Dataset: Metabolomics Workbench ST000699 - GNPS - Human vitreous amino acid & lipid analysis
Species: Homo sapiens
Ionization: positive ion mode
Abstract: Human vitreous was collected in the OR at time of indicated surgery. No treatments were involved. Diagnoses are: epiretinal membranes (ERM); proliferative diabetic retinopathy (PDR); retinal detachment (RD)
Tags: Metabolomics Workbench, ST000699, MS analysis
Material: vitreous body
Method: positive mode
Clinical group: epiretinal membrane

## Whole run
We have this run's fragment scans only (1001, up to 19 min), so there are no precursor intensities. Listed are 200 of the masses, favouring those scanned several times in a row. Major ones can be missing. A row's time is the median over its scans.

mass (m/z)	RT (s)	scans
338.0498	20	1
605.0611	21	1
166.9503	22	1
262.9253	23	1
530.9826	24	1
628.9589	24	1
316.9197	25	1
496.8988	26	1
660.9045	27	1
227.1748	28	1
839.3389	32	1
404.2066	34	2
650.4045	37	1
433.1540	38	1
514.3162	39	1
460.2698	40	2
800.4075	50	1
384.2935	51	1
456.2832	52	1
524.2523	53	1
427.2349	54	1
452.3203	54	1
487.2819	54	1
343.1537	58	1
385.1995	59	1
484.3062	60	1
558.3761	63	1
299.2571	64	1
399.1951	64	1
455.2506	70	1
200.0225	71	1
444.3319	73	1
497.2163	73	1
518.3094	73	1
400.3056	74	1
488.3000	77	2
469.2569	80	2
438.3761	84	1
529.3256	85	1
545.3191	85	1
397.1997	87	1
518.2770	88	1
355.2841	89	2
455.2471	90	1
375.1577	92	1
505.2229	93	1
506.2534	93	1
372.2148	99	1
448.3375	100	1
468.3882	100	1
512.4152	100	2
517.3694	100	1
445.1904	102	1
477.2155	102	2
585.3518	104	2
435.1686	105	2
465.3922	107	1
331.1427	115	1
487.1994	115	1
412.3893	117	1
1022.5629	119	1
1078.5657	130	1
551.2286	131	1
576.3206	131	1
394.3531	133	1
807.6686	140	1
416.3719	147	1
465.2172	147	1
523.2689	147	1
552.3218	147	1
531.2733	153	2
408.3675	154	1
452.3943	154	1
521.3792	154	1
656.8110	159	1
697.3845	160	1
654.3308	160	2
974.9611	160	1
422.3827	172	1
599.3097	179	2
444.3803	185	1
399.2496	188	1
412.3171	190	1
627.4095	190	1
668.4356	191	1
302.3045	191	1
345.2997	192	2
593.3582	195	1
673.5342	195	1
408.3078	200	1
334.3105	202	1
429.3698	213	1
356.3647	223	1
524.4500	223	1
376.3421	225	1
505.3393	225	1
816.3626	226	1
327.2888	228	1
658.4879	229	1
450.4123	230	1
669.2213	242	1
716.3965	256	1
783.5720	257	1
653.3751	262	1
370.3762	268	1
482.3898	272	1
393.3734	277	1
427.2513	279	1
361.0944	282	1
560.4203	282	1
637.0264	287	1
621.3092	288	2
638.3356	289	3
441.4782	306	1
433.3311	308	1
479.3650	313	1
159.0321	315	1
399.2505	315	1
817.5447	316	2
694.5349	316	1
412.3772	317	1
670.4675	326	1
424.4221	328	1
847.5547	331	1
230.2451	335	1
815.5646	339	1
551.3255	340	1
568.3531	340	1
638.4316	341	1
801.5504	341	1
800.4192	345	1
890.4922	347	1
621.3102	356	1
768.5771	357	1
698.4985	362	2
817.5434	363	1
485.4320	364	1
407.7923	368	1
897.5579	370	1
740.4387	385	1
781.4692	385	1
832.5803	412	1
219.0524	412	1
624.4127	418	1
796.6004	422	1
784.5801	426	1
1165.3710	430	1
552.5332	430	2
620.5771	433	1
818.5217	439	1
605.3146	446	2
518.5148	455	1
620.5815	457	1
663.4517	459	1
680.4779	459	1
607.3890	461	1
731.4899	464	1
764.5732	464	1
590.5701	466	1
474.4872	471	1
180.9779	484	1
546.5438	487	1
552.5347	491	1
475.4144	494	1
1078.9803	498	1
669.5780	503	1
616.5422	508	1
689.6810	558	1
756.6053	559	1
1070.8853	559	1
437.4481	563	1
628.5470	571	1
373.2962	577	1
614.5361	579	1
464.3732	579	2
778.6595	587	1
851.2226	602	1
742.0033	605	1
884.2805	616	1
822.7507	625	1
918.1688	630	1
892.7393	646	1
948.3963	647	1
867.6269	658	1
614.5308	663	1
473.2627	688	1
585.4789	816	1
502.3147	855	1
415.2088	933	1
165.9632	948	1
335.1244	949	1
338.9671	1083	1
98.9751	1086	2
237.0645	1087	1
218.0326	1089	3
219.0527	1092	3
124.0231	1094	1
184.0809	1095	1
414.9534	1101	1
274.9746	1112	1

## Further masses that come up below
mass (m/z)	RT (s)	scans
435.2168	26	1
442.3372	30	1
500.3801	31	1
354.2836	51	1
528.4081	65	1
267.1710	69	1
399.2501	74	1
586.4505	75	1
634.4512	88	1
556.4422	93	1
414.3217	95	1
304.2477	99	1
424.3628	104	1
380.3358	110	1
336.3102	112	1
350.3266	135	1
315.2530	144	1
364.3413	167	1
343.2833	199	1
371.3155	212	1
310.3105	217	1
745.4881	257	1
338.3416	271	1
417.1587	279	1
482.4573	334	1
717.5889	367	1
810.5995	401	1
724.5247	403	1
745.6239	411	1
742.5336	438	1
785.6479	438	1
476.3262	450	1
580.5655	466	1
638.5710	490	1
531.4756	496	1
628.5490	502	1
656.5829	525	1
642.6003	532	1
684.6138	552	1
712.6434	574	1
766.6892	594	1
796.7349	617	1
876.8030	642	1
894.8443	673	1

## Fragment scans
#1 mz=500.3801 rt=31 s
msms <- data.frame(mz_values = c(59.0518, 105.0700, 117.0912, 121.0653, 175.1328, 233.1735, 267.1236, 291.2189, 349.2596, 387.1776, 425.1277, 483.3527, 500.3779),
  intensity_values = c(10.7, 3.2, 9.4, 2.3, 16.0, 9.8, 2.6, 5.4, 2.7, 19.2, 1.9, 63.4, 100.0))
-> Tentatively PPG (8), CC(O)COC(C)COC(C)COC(C)COC(C)COC(C)COC(C)COC(C)CO or a related isomer (C24H50O9, [M+NH4]+). Likely class: Organooxygen compounds.
Chance of each structure for C24H50O9 [M+NH4]+: PPG (8), CC(O)COC(C)COC(C)COC(C)COC(C)COC(C)COC(C)COC(C)CO, p=0.19; CC(O)COC(C)COC(C)COC(C)COCC(C)OCC(C)OCC(C)OCC(C)O, p=0.07; OCCCOCCCOCCCOCCCOCCCOCCCOCCCOCCCO, p=0.06; other, p=0.68
Annotated peaks: 500.3779 C24H54NO9+ (precursor); 483.3527 C24H51O9+; 233.1735 C12H25O4+; 175.1328 C9H19O3+; 117.0912 C6H13O2+; 105.0700 C8H9+

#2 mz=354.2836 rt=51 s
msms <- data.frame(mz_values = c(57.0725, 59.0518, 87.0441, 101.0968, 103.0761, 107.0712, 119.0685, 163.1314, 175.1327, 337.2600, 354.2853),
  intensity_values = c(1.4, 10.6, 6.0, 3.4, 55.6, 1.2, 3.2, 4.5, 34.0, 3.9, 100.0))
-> [M+NH4]+ of C17H36O6; best candidate, uncertain: CCCCOCCOCCOCOCCOCCOCCCC.
Chance of each structure for C17H36O6 [M+NH4]+: CCCCOCCOCCOCOCCOCCOCCCC, p=0.62; other, p=0.38
Annotated peaks: 354.2853 C17H40NO6+ (precursor); 337.2600 C17H37O6+; 175.1327 C9H19O3+; 103.0761 C5H11O2+; 101.0968 C6H13O+; 87.0441 C4H7O2+

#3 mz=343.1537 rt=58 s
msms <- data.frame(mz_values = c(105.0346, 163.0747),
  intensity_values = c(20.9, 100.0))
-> [M+H]+ of C20H22O5, probably Di(propylene glycol) dibenzoate, CC(COCC(C)OC(=O)c1ccccc1)OC(=O)c1ccccc1. Likely class: Benzene and substituted derivatives.
Chance of each structure for C20H22O5 [M+H]+: Di(propylene glycol) dibenzoate, CC(COCC(C)OC(=O)c1ccccc1)OC(=O)c1ccccc1, p=0.75; 3-(3-benzoyloxypropoxy)propyl benzoate, O=C(OCCCOCCCOC(=O)c1ccccc1)c1ccccc1, p=0.06; 2-(2-benzoyloxypropoxy)propyl benzoate, CC(COC(=O)c1ccccc1)OCC(C)OC(=O)c1ccccc1, p=0.05; other, p=0.14
Annotated peaks: 163.0747 C10H11O2+; 105.0346 C7H5O+ benzoyl

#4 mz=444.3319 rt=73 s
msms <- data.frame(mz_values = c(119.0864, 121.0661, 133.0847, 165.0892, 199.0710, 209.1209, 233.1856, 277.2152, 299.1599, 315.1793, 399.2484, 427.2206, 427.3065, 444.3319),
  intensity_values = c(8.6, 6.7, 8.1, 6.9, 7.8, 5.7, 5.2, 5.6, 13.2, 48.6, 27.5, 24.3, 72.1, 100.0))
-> [M+NH4]+ of C24H42O6; best candidate, uncertain: CC(C)(C)CC(C)(C)c1ccc(OCCOCCOCCOCCOCCO)cc1. A better scan would help confirm this.
Chance of each structure for C24H42O6 [M+NH4]+: CC(C)(C)CC(C)(C)c1ccc(OCCOCCOCCOCCOCCO)cc1, p=0.70; other, p=0.30
Annotated peaks: 444.3319 C24H46NO6+ (precursor); 427.3065 C24H43O6+; 315.1793 C16H27O6+; 121.0661 C8H9O+; 119.0864 C9H11+

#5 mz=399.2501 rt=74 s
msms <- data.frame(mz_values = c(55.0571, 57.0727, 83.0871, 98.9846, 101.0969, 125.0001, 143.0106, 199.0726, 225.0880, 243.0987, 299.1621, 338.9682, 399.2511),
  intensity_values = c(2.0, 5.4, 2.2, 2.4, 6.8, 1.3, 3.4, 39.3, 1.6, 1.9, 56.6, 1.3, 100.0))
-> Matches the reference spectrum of Tri(butoxyethyl)phosphate. Formula C18H39O7P, ion [M+H]+, structure CCCCOCCOP(=O)(OCCOCCCC)OCCOCCCC.
Annotated peaks: 399.2511 C18H40O7P+ (precursor); 299.1621 C12H28O6P+; 243.0987 C8H20O6P+; 225.0880 C8H18O5P+; 199.0726 C6H16O5P+; 143.0106 C2H8O5P+; 125.0001 C2H6O4P+; 101.0969 C6H13O+; 98.9846 H4O4P+

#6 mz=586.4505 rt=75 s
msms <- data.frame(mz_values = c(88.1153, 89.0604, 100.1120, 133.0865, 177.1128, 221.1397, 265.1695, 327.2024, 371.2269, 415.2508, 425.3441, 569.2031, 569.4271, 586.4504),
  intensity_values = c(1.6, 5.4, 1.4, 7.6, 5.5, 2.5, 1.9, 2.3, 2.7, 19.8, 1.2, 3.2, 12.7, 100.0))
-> Tentatively CCCCCCCCCCCOCCOCCOCCOCCOCCOCCOCCOCCOCCO or a related isomer (C29H60O10, [M+NH4]+). Likely class: Organooxygen compounds.
Chance of each structure for C29H60O10 [M+NH4]+: CCCCCCCCCCCOCCOCCOCCOCCOCCOCCOCCOCCOCCO, p=0.24; CCCCCCCCCC(C)OCCOCCOCCOCCOCCOCCOCCOCCOCCO (in silico), p=0.05; other, p=0.71
Annotated peaks: 586.4504 C29H64NO10+ (precursor); 569.4271 C29H61O10+; 415.2508 C18H39O10+; 371.2269 C16H35O9+; 327.2024 C14H31O8+; 221.1397 C10H21O5+; 177.1128 C8H17O4+; 133.0865 C6H13O3+; 89.0604 C4H9O2+

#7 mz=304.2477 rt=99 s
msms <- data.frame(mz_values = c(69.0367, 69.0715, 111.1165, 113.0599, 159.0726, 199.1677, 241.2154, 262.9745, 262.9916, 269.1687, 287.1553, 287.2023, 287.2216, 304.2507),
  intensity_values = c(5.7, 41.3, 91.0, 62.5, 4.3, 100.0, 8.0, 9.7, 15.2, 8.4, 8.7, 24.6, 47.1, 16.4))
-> [M+NH4]+ of C16H30O4, probably 2,2,4-Trimethyl-1,3-pentadienol diisobutyrate, CC(C)C(=O)OCC(C)(C)C(OC(=O)C(C)C)C(C)C. Likely class: Carboxylic acids and derivatives.
Chance of each structure for C16H30O4 [M+NH4]+: 2,2,4-Trimethyl-1,3-pentadienol diisobutyrate, CC(C)C(=O)OCC(C)(C)C(OC(=O)C(C)C)C(C)C, p=0.86; other, p=0.14
Annotated peaks: 304.2507 C16H34NO4+ (precursor); 287.2216 C16H31O4+; 241.2154 C15H29O2+; 199.1677 C12H23O2+; 113.0599 C6H9O2+; 111.1165 C8H15+

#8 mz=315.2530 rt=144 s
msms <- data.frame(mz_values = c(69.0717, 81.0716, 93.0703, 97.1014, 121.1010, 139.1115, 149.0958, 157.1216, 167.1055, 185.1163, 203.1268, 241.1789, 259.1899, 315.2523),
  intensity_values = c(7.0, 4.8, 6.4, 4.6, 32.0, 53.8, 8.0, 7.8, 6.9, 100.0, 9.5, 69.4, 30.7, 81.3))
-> Putatively Dibutyl sebacate (C18H34O4, [M+H]+): CCCCOC(=O)CCCCCCCCC(=O)OCCCC Stereochemistry is not determined. Compound class: Lipids and lipid-like molecules / Fatty Acyls.
Annotated peaks: 315.2523 C18H35O4+ (precursor); 241.1789 C14H25O3+; 185.1163 C10H17O3+; 167.1055 C10H15O2+; 157.1216 C9H17O2+; 149.0958 C10H13O+; 139.1115 C9H15O+; 121.1010 C9H13+; 97.1014 C7H13+; 93.0703 C7H9+

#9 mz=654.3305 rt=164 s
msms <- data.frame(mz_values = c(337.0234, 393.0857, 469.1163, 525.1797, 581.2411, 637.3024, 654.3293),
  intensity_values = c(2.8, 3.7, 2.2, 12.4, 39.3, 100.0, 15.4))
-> [M+NH4]+ of C33H50O8P2; best candidate, uncertain: CC(C)(C)c1ccc(OP2(=O)OCC3(CO2)COP(=O)(Oc2ccc(C(C)(C)C)cc2C(C)(C)C)OC3)c(C(C)(C)C)c1.
Chance of each structure for C33H50O8P2 [M+NH4]+: CC(C)(C)c1ccc(OP2(=O)OCC3(CO2)COP(=O)(Oc2ccc(C(C)(C)C)cc2C(C)(C)C)OC3)c(C(C)(C)C)c1, p=0.63; other, p=0.37
Annotated peaks: 654.3293 C33H54NO8P2+ (precursor); 637.3024 C33H51O8P2+; 581.2411 C29H43O8P2+; 525.1797 C25H35O8P2+

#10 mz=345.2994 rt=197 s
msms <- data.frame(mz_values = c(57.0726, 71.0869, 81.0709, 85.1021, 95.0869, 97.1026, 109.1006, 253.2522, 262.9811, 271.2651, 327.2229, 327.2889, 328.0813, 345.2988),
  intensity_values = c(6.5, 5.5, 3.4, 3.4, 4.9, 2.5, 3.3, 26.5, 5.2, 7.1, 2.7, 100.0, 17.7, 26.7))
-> A weak lead: MG 17:0, C20H40O4, [M+H]+.
Annotated peaks: 345.2988 C20H41O4+ (precursor); 327.2889 C20H39O3+; 271.2651 C17H35O2+; 253.2522 C17H33O+; 95.0869 C7H11+; 71.0869 C5H11+

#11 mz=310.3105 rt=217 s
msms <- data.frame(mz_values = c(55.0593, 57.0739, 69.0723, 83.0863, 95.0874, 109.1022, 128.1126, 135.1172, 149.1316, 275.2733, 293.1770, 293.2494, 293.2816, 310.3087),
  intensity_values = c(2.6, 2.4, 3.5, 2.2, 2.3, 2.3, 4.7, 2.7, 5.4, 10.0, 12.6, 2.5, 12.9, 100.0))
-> Probably FA 20:1 amide, C20H39NO, as [M+H]+.
Annotated peaks: 310.3087 C20H40NO+ (precursor); 293.2816 C20H37O+; 275.2733 C20H35+; 149.1316 C11H17+; 135.1172 C10H15+; 109.1022 C8H13+; 83.0863 C6H11+

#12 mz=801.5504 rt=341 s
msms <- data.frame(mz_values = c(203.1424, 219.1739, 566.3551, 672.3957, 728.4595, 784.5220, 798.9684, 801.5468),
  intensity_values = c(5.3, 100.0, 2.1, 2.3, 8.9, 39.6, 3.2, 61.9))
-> [M+NH4]+ of C48H69N3O6; best candidate, uncertain: Irganox 3114, CC(C)(C)c1cc(Cn2c(=O)n(Cc3cc(C(C)(C)C)c(O)c(C(C)(C)C)c3)c(=O)n(Cc3cc(C(C)(C)C)c(O)c(C(C)(C)C)c3)c2=O)cc(C(C)(C)C)c1O. Likely class: Benzene and substituted derivatives.
Chance of each structure for C48H69N3O6 [M+NH4]+: Irganox 3114, CC(C)(C)c1cc(Cn2c(=O)n(Cc3cc(C(C)(C)C)c(O)c(C(C)(C)C)c3)c(=O)n(Cc3cc(C(C)(C)C)c(O)c(C(C)(C)C)c3)c2=O)cc(C(C)(C)C)c1O, p=0.66; other, p=0.34
Annotated peaks: 801.5468 C48H73N4O6+ (precursor); 784.5220 C48H70N3O6+; 728.4595 C44H62N3O6+; 219.1739 C15H23O+; 203.1424 C14H19O+

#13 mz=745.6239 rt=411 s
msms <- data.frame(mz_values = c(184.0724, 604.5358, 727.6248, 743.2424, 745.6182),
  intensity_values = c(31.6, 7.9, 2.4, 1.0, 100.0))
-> Fragments are those of a sphingomyelin. Mass fits SM 37:1;O2, C42H85N2O6P, as [M+H]+. Sum composition; the individual chains are not resolved.
Annotated peaks: 745.6182 C42H86N2O6P+ (precursor); 184.0724 C5H15NO4P+

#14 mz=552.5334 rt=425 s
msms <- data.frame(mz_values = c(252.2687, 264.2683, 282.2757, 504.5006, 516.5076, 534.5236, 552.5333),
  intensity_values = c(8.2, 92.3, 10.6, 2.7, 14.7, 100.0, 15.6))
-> [M+H]+ of Cer 18:1;O2/17:0, C35H69NO3; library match, given at the level the spectrum supports. Double-bond positions are not determined.
Annotated peaks: 552.5333 C35H70NO3+ (precursor); 534.5236 C35H68NO2+; 264.2683 C18H34N+; 252.2687 C17H34N+

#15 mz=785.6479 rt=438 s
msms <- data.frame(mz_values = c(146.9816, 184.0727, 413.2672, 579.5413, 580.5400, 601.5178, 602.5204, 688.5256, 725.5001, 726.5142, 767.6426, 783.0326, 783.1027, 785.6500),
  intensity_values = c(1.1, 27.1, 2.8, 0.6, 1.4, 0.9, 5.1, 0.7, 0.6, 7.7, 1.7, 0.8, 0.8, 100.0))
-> Lipid SM 40:2;O2 (C45H89N2O6P, [M+H]+); chains and positions are not fixed.
Annotated peaks: 785.6500 C45H90N2O6P+ (precursor); 767.6426 C45H88N2O5P+; 184.0727 C5H15NO4P+

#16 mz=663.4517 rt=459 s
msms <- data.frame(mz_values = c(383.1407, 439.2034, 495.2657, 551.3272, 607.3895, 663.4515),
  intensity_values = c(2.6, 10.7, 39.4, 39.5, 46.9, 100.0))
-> Neutral formula C42H63O4P ([M+H]+); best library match Tris(2,4-di-tert-butylphenyl)phosphate, SMILES CC(C)(C)c1ccc(OP(=O)(Oc2ccc(C(C)(C)C)cc2C(C)(C)C)Oc2ccc(C(C)(C)C)cc2C(C)(C)C)c(C(C)(C)C)c1. Stereochemistry is not determined.
Annotated peaks: 663.4515 C42H64O4P+ (precursor); 607.3895 C38H56O4P+; 551.3272 C34H48O4P+; 495.2657 C30H40O4P+; 439.2034 C26H32O4P+; 383.1407 C22H24O4P+

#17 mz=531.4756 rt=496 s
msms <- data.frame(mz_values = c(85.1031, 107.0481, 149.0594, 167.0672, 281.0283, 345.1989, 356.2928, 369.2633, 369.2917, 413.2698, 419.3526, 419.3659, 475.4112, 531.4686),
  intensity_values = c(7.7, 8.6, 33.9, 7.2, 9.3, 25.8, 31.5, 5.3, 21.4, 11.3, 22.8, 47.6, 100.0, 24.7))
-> Tentatively Irganox 1076, CCCCCCCCCCCCCCCCCCOC(=O)CCc1cc(C(C)(C)C)c(O)c(C(C)(C)C)c1 or a related isomer (C35H62O3, [M+H]+). Likely class: Fatty Acyls. A better scan would help confirm this.
Chance of each structure for C35H62O3 [M+H]+: Irganox 1076, CCCCCCCCCCCCCCCCCCOC(=O)CCc1cc(C(C)(C)C)c(O)c(C(C)(C)C)c1, p=0.38; octadecyl 3-(2,3-ditert-butyl-4-hydroxyphenyl)propanoate, CCCCCCCCCCCCCCCCCCOC(=O)CCc1ccc(O)c(C(C)(C)C)c1C(C)(C)C, p=0.05; octadecyl 3-(2,6-ditert-butyl-4-hydroxyphenyl)propanoate, CCCCCCCCCCCCCCCCCCOC(=O)CCc1c(C(C)(C)C)cc(O)cc1C(C)(C)C, p=0.04; CCCCCCCCCCCCCCCC(CC)OC(=O)CCc1cc(C(C)(C)C)c(O)c(C(C)(C)C)c1, p=0.03; CC(C)CCCCCCCCCCCCCCCOC(=O)CCc1cc(C(C)(C)C)c(O)c(C(C)(C)C)c1, p=0.03; other, p=0.47
Annotated peaks: 475.4112 C31H55O3+; 419.3526 C27H47O3+; 149.0594 C9H9O2+; 107.0481 C7H7O+

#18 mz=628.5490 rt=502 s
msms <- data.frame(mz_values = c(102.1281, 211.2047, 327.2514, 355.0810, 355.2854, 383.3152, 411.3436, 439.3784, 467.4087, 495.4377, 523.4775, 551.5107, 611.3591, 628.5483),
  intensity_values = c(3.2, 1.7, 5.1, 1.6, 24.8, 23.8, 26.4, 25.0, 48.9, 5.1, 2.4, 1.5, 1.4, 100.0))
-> [M+NH4]+ of TG 34:0, C37H70O6 (rule-based lipid annotation). Only the total of carbons and double bonds is known.
Annotated peaks: 628.5483 C37H74NO6+ (precursor); 495.4377 C31H59O4+; 467.4087 C29H55O4+; 439.3784 C27H51O4+; 383.3152 C23H43O4+; 355.2854 C21H39O4+; 327.2514 C19H35O4+; 102.1281 C6H16N+

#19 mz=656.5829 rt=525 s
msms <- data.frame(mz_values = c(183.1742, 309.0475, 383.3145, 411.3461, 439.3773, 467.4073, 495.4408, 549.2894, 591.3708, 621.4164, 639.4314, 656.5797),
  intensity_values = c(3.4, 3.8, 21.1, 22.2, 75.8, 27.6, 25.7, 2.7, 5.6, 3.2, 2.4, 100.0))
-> Lipid: TG 36:0 (C39H74O6, [M+NH4]+). Only the total of carbons and double bonds is known.
Annotated peaks: 656.5797 C39H78NO6+ (precursor); 495.4408 C31H59O4+; 467.4073 C29H55O4+; 439.3773 C27H51O4+; 411.3461 C25H47O4+; 383.3145 C23H43O4+; 183.1742 C12H23O+

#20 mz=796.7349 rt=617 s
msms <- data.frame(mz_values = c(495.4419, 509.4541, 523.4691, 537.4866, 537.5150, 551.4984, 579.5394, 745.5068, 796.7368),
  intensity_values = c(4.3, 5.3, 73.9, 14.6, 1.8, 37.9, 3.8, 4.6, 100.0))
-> [M+NH4]+ of TG 46:0, C49H94O6 (rule-based lipid annotation).
Annotated peaks: 796.7368 C49H98NO6+ (precursor); 579.5394 C37H71O4+; 537.4866 C34H65O4+; 523.4691 C33H63O4+; 509.4541 C32H61O4+; 495.4419 C31H59O4+

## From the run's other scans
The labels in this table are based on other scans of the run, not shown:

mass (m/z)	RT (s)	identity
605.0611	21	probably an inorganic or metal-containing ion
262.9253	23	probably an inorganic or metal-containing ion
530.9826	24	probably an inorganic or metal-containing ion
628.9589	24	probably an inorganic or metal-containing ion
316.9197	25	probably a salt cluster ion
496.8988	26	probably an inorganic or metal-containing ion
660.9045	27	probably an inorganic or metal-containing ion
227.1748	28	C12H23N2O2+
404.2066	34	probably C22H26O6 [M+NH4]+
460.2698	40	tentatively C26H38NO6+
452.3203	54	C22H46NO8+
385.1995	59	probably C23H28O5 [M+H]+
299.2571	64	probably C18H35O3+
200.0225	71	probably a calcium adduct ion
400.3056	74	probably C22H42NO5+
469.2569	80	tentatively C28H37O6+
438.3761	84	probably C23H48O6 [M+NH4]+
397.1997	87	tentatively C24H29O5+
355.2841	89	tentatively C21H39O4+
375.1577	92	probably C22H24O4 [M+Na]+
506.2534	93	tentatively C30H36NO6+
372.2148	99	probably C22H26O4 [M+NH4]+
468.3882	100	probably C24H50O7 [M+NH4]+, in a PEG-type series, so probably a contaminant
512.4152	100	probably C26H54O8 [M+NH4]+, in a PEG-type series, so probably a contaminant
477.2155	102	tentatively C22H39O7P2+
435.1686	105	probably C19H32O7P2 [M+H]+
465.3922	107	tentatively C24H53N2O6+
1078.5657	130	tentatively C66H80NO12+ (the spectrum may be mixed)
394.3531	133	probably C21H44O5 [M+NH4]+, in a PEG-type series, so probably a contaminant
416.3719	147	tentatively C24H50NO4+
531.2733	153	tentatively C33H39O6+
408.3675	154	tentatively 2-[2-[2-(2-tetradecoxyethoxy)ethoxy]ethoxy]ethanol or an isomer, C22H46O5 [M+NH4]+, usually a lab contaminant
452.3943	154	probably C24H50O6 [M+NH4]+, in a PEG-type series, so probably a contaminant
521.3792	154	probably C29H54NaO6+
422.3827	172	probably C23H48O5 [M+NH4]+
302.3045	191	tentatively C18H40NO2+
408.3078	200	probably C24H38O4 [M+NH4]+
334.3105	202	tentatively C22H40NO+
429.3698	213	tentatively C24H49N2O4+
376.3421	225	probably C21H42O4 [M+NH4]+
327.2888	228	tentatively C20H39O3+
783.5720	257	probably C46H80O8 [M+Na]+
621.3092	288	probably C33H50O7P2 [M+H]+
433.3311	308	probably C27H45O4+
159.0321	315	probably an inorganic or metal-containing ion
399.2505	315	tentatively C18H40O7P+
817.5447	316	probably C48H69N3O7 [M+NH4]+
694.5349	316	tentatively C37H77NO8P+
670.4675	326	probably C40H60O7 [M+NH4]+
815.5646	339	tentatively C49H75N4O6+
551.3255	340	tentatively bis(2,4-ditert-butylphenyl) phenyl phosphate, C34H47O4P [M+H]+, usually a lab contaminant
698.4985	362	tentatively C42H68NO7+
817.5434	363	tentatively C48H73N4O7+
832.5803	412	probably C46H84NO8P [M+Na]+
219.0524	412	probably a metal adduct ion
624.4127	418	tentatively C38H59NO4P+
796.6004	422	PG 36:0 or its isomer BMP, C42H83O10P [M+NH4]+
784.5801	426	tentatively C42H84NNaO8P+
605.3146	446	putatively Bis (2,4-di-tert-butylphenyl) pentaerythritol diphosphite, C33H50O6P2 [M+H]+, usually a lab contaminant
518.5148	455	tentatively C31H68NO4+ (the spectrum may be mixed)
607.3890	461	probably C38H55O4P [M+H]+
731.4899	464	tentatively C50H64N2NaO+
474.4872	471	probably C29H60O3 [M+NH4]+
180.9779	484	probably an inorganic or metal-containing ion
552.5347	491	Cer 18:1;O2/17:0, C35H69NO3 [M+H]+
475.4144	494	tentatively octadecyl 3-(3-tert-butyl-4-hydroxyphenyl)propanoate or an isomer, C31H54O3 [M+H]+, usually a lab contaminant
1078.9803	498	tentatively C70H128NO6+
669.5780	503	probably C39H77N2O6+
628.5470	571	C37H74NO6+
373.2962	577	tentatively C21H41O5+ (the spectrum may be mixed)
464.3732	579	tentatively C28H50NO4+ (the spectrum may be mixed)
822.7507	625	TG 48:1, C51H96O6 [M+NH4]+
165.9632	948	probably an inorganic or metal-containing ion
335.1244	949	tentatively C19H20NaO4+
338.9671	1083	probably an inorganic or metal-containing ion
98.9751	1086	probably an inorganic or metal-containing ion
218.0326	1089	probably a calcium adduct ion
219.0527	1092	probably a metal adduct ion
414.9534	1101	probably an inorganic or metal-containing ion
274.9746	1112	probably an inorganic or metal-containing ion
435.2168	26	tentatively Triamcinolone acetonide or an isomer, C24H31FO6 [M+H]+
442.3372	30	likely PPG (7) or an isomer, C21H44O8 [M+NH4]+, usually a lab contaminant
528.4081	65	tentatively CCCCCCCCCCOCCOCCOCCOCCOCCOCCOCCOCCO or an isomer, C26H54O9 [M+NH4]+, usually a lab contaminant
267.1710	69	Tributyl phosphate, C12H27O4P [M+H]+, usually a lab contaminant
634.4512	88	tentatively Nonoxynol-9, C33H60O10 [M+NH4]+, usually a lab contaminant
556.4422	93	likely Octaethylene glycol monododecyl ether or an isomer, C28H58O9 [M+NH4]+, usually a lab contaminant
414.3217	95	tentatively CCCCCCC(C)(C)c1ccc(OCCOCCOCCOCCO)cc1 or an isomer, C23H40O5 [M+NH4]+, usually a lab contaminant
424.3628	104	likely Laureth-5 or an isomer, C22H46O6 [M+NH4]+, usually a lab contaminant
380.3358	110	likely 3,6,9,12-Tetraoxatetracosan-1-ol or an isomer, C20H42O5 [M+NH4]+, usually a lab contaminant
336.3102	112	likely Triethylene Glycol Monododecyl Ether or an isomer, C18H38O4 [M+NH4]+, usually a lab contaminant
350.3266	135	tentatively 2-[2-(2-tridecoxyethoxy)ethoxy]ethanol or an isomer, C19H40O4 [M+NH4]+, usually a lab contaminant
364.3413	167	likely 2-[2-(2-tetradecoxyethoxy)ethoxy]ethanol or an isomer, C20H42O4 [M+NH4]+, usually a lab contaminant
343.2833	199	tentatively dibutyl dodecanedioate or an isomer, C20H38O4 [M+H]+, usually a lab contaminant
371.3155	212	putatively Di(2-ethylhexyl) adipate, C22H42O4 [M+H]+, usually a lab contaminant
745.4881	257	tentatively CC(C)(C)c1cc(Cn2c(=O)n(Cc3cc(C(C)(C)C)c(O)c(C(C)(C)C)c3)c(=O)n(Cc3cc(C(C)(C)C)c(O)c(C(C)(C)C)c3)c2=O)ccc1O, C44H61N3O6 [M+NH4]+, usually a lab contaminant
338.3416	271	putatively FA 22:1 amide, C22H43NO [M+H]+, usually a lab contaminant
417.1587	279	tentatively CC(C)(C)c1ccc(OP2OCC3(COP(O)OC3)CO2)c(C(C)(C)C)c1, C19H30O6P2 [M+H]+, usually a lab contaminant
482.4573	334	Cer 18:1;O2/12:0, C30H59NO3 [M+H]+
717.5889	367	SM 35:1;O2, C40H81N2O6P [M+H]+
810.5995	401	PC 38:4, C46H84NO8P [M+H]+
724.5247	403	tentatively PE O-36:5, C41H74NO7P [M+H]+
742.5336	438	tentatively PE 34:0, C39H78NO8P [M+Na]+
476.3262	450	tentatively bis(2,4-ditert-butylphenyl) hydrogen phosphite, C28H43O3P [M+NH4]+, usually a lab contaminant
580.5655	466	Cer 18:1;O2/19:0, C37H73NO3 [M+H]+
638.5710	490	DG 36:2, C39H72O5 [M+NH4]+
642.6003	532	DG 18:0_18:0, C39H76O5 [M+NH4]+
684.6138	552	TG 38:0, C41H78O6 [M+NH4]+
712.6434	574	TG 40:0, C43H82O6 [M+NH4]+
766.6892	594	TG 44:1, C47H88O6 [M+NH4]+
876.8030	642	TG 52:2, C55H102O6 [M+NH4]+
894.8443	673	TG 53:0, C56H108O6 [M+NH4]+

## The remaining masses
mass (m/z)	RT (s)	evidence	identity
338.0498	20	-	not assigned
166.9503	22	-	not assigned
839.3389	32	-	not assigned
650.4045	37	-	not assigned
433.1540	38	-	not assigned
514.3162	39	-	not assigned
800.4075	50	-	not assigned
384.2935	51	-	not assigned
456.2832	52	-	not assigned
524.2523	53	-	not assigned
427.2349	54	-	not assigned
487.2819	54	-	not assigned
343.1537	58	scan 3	likely Di(propylene glycol) dibenzoate, C20H22O5 [M+H]+, usually a lab contaminant
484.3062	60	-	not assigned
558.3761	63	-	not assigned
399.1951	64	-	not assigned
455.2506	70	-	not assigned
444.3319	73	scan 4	tentatively CC(C)(C)CC(C)(C)c1ccc(OCCOCCOCCOCCOCCO)cc1, C24H42O6 [M+NH4]+, usually a lab contaminant
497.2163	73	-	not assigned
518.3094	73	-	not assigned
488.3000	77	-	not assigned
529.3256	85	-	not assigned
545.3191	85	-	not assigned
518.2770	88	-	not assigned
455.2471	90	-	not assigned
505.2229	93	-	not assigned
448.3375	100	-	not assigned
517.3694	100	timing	probably [M+Na]+ of the molecule that gives 512.4152 (C26H54O8), in a PEG-type series, so probably a contaminant
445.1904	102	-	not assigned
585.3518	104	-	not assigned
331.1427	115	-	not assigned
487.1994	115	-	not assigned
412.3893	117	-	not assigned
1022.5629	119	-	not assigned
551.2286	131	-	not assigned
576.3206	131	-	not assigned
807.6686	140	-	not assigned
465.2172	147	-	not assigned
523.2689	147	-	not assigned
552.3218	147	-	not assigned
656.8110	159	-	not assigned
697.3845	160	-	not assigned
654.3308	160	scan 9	tentatively CC(C)(C)c1ccc(OP2(=O)OCC3(CO2)COP(=O)(Oc2ccc(C(C)(C)C)cc2C(C)(C)C)OC3)c(C(C)(C)C)c1, C33H50O8P2 [M+NH4]+, usually a lab contaminant
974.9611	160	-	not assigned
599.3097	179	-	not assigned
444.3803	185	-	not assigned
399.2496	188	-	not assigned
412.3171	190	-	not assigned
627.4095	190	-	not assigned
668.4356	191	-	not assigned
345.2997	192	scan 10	tentatively MG 17:0, C20H40O4 [M+H]+
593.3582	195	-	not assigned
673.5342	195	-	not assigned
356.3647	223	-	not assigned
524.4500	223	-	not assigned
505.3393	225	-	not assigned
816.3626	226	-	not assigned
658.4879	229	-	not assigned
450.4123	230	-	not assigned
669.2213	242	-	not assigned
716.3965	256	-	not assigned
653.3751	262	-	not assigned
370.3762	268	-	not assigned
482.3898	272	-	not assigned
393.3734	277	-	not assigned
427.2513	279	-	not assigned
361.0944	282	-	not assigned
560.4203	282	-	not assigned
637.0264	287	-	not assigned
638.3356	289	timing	probably [M+NH4]+ of the molecule that gives 621.3092 (C33H50O7P2)
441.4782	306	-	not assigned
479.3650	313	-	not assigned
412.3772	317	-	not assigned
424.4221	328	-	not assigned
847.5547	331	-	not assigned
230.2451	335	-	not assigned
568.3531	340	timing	probably [M+NH4]+ of the molecule that gives 551.3255 (tentatively bis(2,4-ditert-butylphenyl) phenyl phosphate), usually a lab contaminant
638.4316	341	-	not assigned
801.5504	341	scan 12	tentatively Irganox 3114, C48H69N3O6 [M+NH4]+, usually a lab contaminant
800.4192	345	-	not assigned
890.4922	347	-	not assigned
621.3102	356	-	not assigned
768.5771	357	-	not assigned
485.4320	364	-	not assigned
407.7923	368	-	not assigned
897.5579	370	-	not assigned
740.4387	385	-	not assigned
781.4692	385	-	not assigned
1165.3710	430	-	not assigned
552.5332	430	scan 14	putatively Cer 18:1;O2/17:0, C35H69NO3 [M+H]+
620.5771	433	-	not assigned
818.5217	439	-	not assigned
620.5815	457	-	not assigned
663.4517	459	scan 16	putatively Tris(2,4-di-tert-butylphenyl)phosphate, C42H63O4P [M+H]+, usually a lab contaminant
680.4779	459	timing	probably [M+NH4]+ of the molecule that gives 663.4517 (putatively Tris(2,4-di-tert-butylphenyl)phosphate), usually a lab contaminant
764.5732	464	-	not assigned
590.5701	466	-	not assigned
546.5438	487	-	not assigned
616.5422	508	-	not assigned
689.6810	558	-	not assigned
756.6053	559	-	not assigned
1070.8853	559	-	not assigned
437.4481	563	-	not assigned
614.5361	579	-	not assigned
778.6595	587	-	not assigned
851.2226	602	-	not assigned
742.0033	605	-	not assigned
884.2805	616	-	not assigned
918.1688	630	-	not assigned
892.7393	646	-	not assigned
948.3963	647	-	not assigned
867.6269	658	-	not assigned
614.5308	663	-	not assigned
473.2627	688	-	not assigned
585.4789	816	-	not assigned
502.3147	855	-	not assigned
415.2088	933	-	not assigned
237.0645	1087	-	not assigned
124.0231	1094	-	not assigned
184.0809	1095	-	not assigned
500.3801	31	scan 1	tentatively PPG (8) or an isomer, C24H50O9 [M+NH4]+, usually a lab contaminant
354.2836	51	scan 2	tentatively CCCCOCCOCCOCOCCOCCOCCCC, C17H36O6 [M+NH4]+, usually a lab contaminant
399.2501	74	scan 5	putatively Tri(butoxyethyl)phosphate, C18H39O7P [M+H]+, usually a lab contaminant
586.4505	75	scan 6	tentatively CCCCCCCCCCCOCCOCCOCCOCCOCCOCCOCCOCCOCCO or an isomer, C29H60O10 [M+NH4]+, usually a lab contaminant
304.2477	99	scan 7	likely 2,2,4-Trimethyl-1,3-pentadienol diisobutyrate, C16H30O4 [M+NH4]+, usually a lab contaminant
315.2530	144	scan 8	putatively Dibutyl sebacate, C18H34O4 [M+H]+, usually a lab contaminant
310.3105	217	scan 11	likely FA 20:1 amide, C20H39NO [M+H]+
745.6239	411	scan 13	SM 37:1;O2, C42H85N2O6P [M+H]+
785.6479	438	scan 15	SM 40:2;O2, C45H89N2O6P [M+H]+
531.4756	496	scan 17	tentatively Irganox 1076 or an isomer, C35H62O3 [M+H]+, usually a lab contaminant
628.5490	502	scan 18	TG 34:0, C37H70O6 [M+NH4]+
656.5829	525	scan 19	TG 36:0, C39H74O6 [M+NH4]+
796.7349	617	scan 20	TG 46:0, C49H94O6 [M+NH4]+

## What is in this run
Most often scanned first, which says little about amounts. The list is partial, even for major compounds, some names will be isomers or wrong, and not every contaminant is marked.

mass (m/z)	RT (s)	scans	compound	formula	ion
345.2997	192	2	tentatively MG 17:0	C20H40O4	[M+H]+
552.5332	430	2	putatively Cer 18:1;O2/17:0	C35H69NO3	[M+H]+
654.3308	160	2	tentatively CC(C)(C)c1ccc(OP2(=O)OCC3(CO2)COP(=O)(Oc2ccc(C(C)(C)C)cc2C(C)(C)C)OC3)c(C(C)(C)C)c1, usually a lab contaminant	C33H50O8P2	[M+NH4]+
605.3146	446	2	putatively Bis (2,4-di-tert-butylphenyl) pentaerythritol diphosphite, usually a lab contaminant	C33H50O6P2	[M+H]+
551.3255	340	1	tentatively bis(2,4-ditert-butylphenyl) phenyl phosphate, usually a lab contaminant	C34H47O4P	[M+H]+
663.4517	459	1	putatively Tris(2,4-di-tert-butylphenyl)phosphate, usually a lab contaminant	C42H63O4P	[M+H]+
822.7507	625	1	TG 48:1	C51H96O6	[M+NH4]+
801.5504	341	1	tentatively Irganox 3114, usually a lab contaminant	C48H69N3O6	[M+NH4]+
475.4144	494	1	tentatively octadecyl 3-(3-tert-butyl-4-hydroxyphenyl)propanoate or an isomer, usually a lab contaminant	C31H54O3	[M+H]+
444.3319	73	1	tentatively CC(C)(C)CC(C)(C)c1ccc(OCCOCCOCCOCCOCCO)cc1, usually a lab contaminant	C24H42O6	[M+NH4]+
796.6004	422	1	PG 36:0 or its isomer BMP	C42H83O10P	[M+NH4]+
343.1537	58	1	likely Di(propylene glycol) dibenzoate, usually a lab contaminant	C20H22O5	[M+H]+
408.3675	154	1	tentatively 2-[2-[2-(2-tetradecoxyethoxy)ethoxy]ethoxy]ethanol or an isomer, usually a lab contaminant	C22H46O5	[M+NH4]+
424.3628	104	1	likely Laureth-5 or an isomer, usually a lab contaminant	C22H46O6	[M+NH4]+
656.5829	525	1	TG 36:0	C39H74O6	[M+NH4]+
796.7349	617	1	TG 46:0	C49H94O6	[M+NH4]+
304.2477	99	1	likely 2,2,4-Trimethyl-1,3-pentadienol diisobutyrate, usually a lab contaminant	C16H30O4	[M+NH4]+
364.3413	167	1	likely 2-[2-(2-tetradecoxyethoxy)ethoxy]ethanol or an isomer, usually a lab contaminant	C20H42O4	[M+NH4]+
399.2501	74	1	putatively Tri(butoxyethyl)phosphate, usually a lab contaminant	C18H39O7P	[M+H]+
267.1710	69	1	Tributyl phosphate, usually a lab contaminant	C12H27O4P	[M+H]+
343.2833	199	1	tentatively dibutyl dodecanedioate or an isomer, usually a lab contaminant	C20H38O4	[M+H]+
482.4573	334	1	Cer 18:1;O2/12:0	C30H59NO3	[M+H]+
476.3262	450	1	tentatively bis(2,4-ditert-butylphenyl) hydrogen phosphite, usually a lab contaminant	C28H43O3P	[M+NH4]+
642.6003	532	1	DG 18:0_18:0	C39H76O5	[M+NH4]+
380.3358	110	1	likely 3,6,9,12-Tetraoxatetracosan-1-ol or an isomer, usually a lab contaminant	C20H42O5	[M+NH4]+
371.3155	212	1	putatively Di(2-ethylhexyl) adipate, usually a lab contaminant	C22H42O4	[M+H]+
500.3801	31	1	tentatively PPG (8) or an isomer, usually a lab contaminant	C24H50O9	[M+NH4]+
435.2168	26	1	tentatively Triamcinolone acetonide or an isomer	C24H31FO6	[M+H]+
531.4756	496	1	tentatively Irganox 1076 or an isomer, usually a lab contaminant	C35H62O3	[M+H]+
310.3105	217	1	likely FA 20:1 amide	C20H39NO	[M+H]+
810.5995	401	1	PC 38:4	C46H84NO8P	[M+H]+
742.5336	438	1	tentatively PE 34:0	C39H78NO8P	[M+Na]+
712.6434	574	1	TG 40:0	C43H82O6	[M+NH4]+
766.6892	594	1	TG 44:1	C47H88O6	[M+NH4]+
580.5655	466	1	Cer 18:1;O2/19:0	C37H73NO3	[M+H]+
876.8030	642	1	TG 52:2	C55H102O6	[M+NH4]+
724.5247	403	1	tentatively PE O-36:5	C41H74NO7P	[M+H]+
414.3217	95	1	tentatively CCCCCCC(C)(C)c1ccc(OCCOCCOCCOCCO)cc1 or an isomer, usually a lab contaminant	C23H40O5	[M+NH4]+
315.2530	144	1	putatively Dibutyl sebacate, usually a lab contaminant	C18H34O4	[M+H]+
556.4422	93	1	likely Octaethylene glycol monododecyl ether or an isomer, usually a lab contaminant	C28H58O9	[M+NH4]+
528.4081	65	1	tentatively CCCCCCCCCCOCCOCCOCCOCCOCCOCCOCCOCCO or an isomer, usually a lab contaminant	C26H54O9	[M+NH4]+
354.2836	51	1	tentatively CCCCOCCOCCOCOCCOCCOCCCC, usually a lab contaminant	C17H36O6	[M+NH4]+
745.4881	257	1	tentatively CC(C)(C)c1cc(Cn2c(=O)n(Cc3cc(C(C)(C)C)c(O)c(C(C)(C)C)c3)c(=O)n(Cc3cc(C(C)(C)C)c(O)c(C(C)(C)C)c3)c2=O)ccc1O, usually a lab contaminant	C44H61N3O6	[M+NH4]+
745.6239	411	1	SM 37:1;O2	C42H85N2O6P	[M+H]+
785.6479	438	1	SM 40:2;O2	C45H89N2O6P	[M+H]+
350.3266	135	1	tentatively 2-[2-(2-tridecoxyethoxy)ethoxy]ethanol or an isomer, usually a lab contaminant	C19H40O4	[M+NH4]+
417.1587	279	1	tentatively CC(C)(C)c1ccc(OP2OCC3(COP(O)OC3)CO2)c(C(C)(C)C)c1, usually a lab contaminant	C19H30O6P2	[M+H]+
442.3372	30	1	likely PPG (7) or an isomer, usually a lab contaminant	C21H44O8	[M+NH4]+
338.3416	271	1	putatively FA 22:1 amide, usually a lab contaminant	C22H43NO	[M+H]+
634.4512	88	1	tentatively Nonoxynol-9, usually a lab contaminant	C33H60O10	[M+NH4]+
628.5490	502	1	TG 34:0	C37H70O6	[M+NH4]+
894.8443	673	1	TG 53:0	C56H108O6	[M+NH4]+
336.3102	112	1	likely Triethylene Glycol Monododecyl Ether or an isomer, usually a lab contaminant	C18H38O4	[M+NH4]+
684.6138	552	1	TG 38:0	C41H78O6	[M+NH4]+
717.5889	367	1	SM 35:1;O2	C40H81N2O6P	[M+H]+
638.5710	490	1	DG 36:2	C39H72O5	[M+NH4]+
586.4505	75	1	tentatively CCCCCCCCCCCOCCOCCOCCOCCOCCOCCOCCOCCOCCO or an isomer, usually a lab contaminant	C29H60O10	[M+NH4]+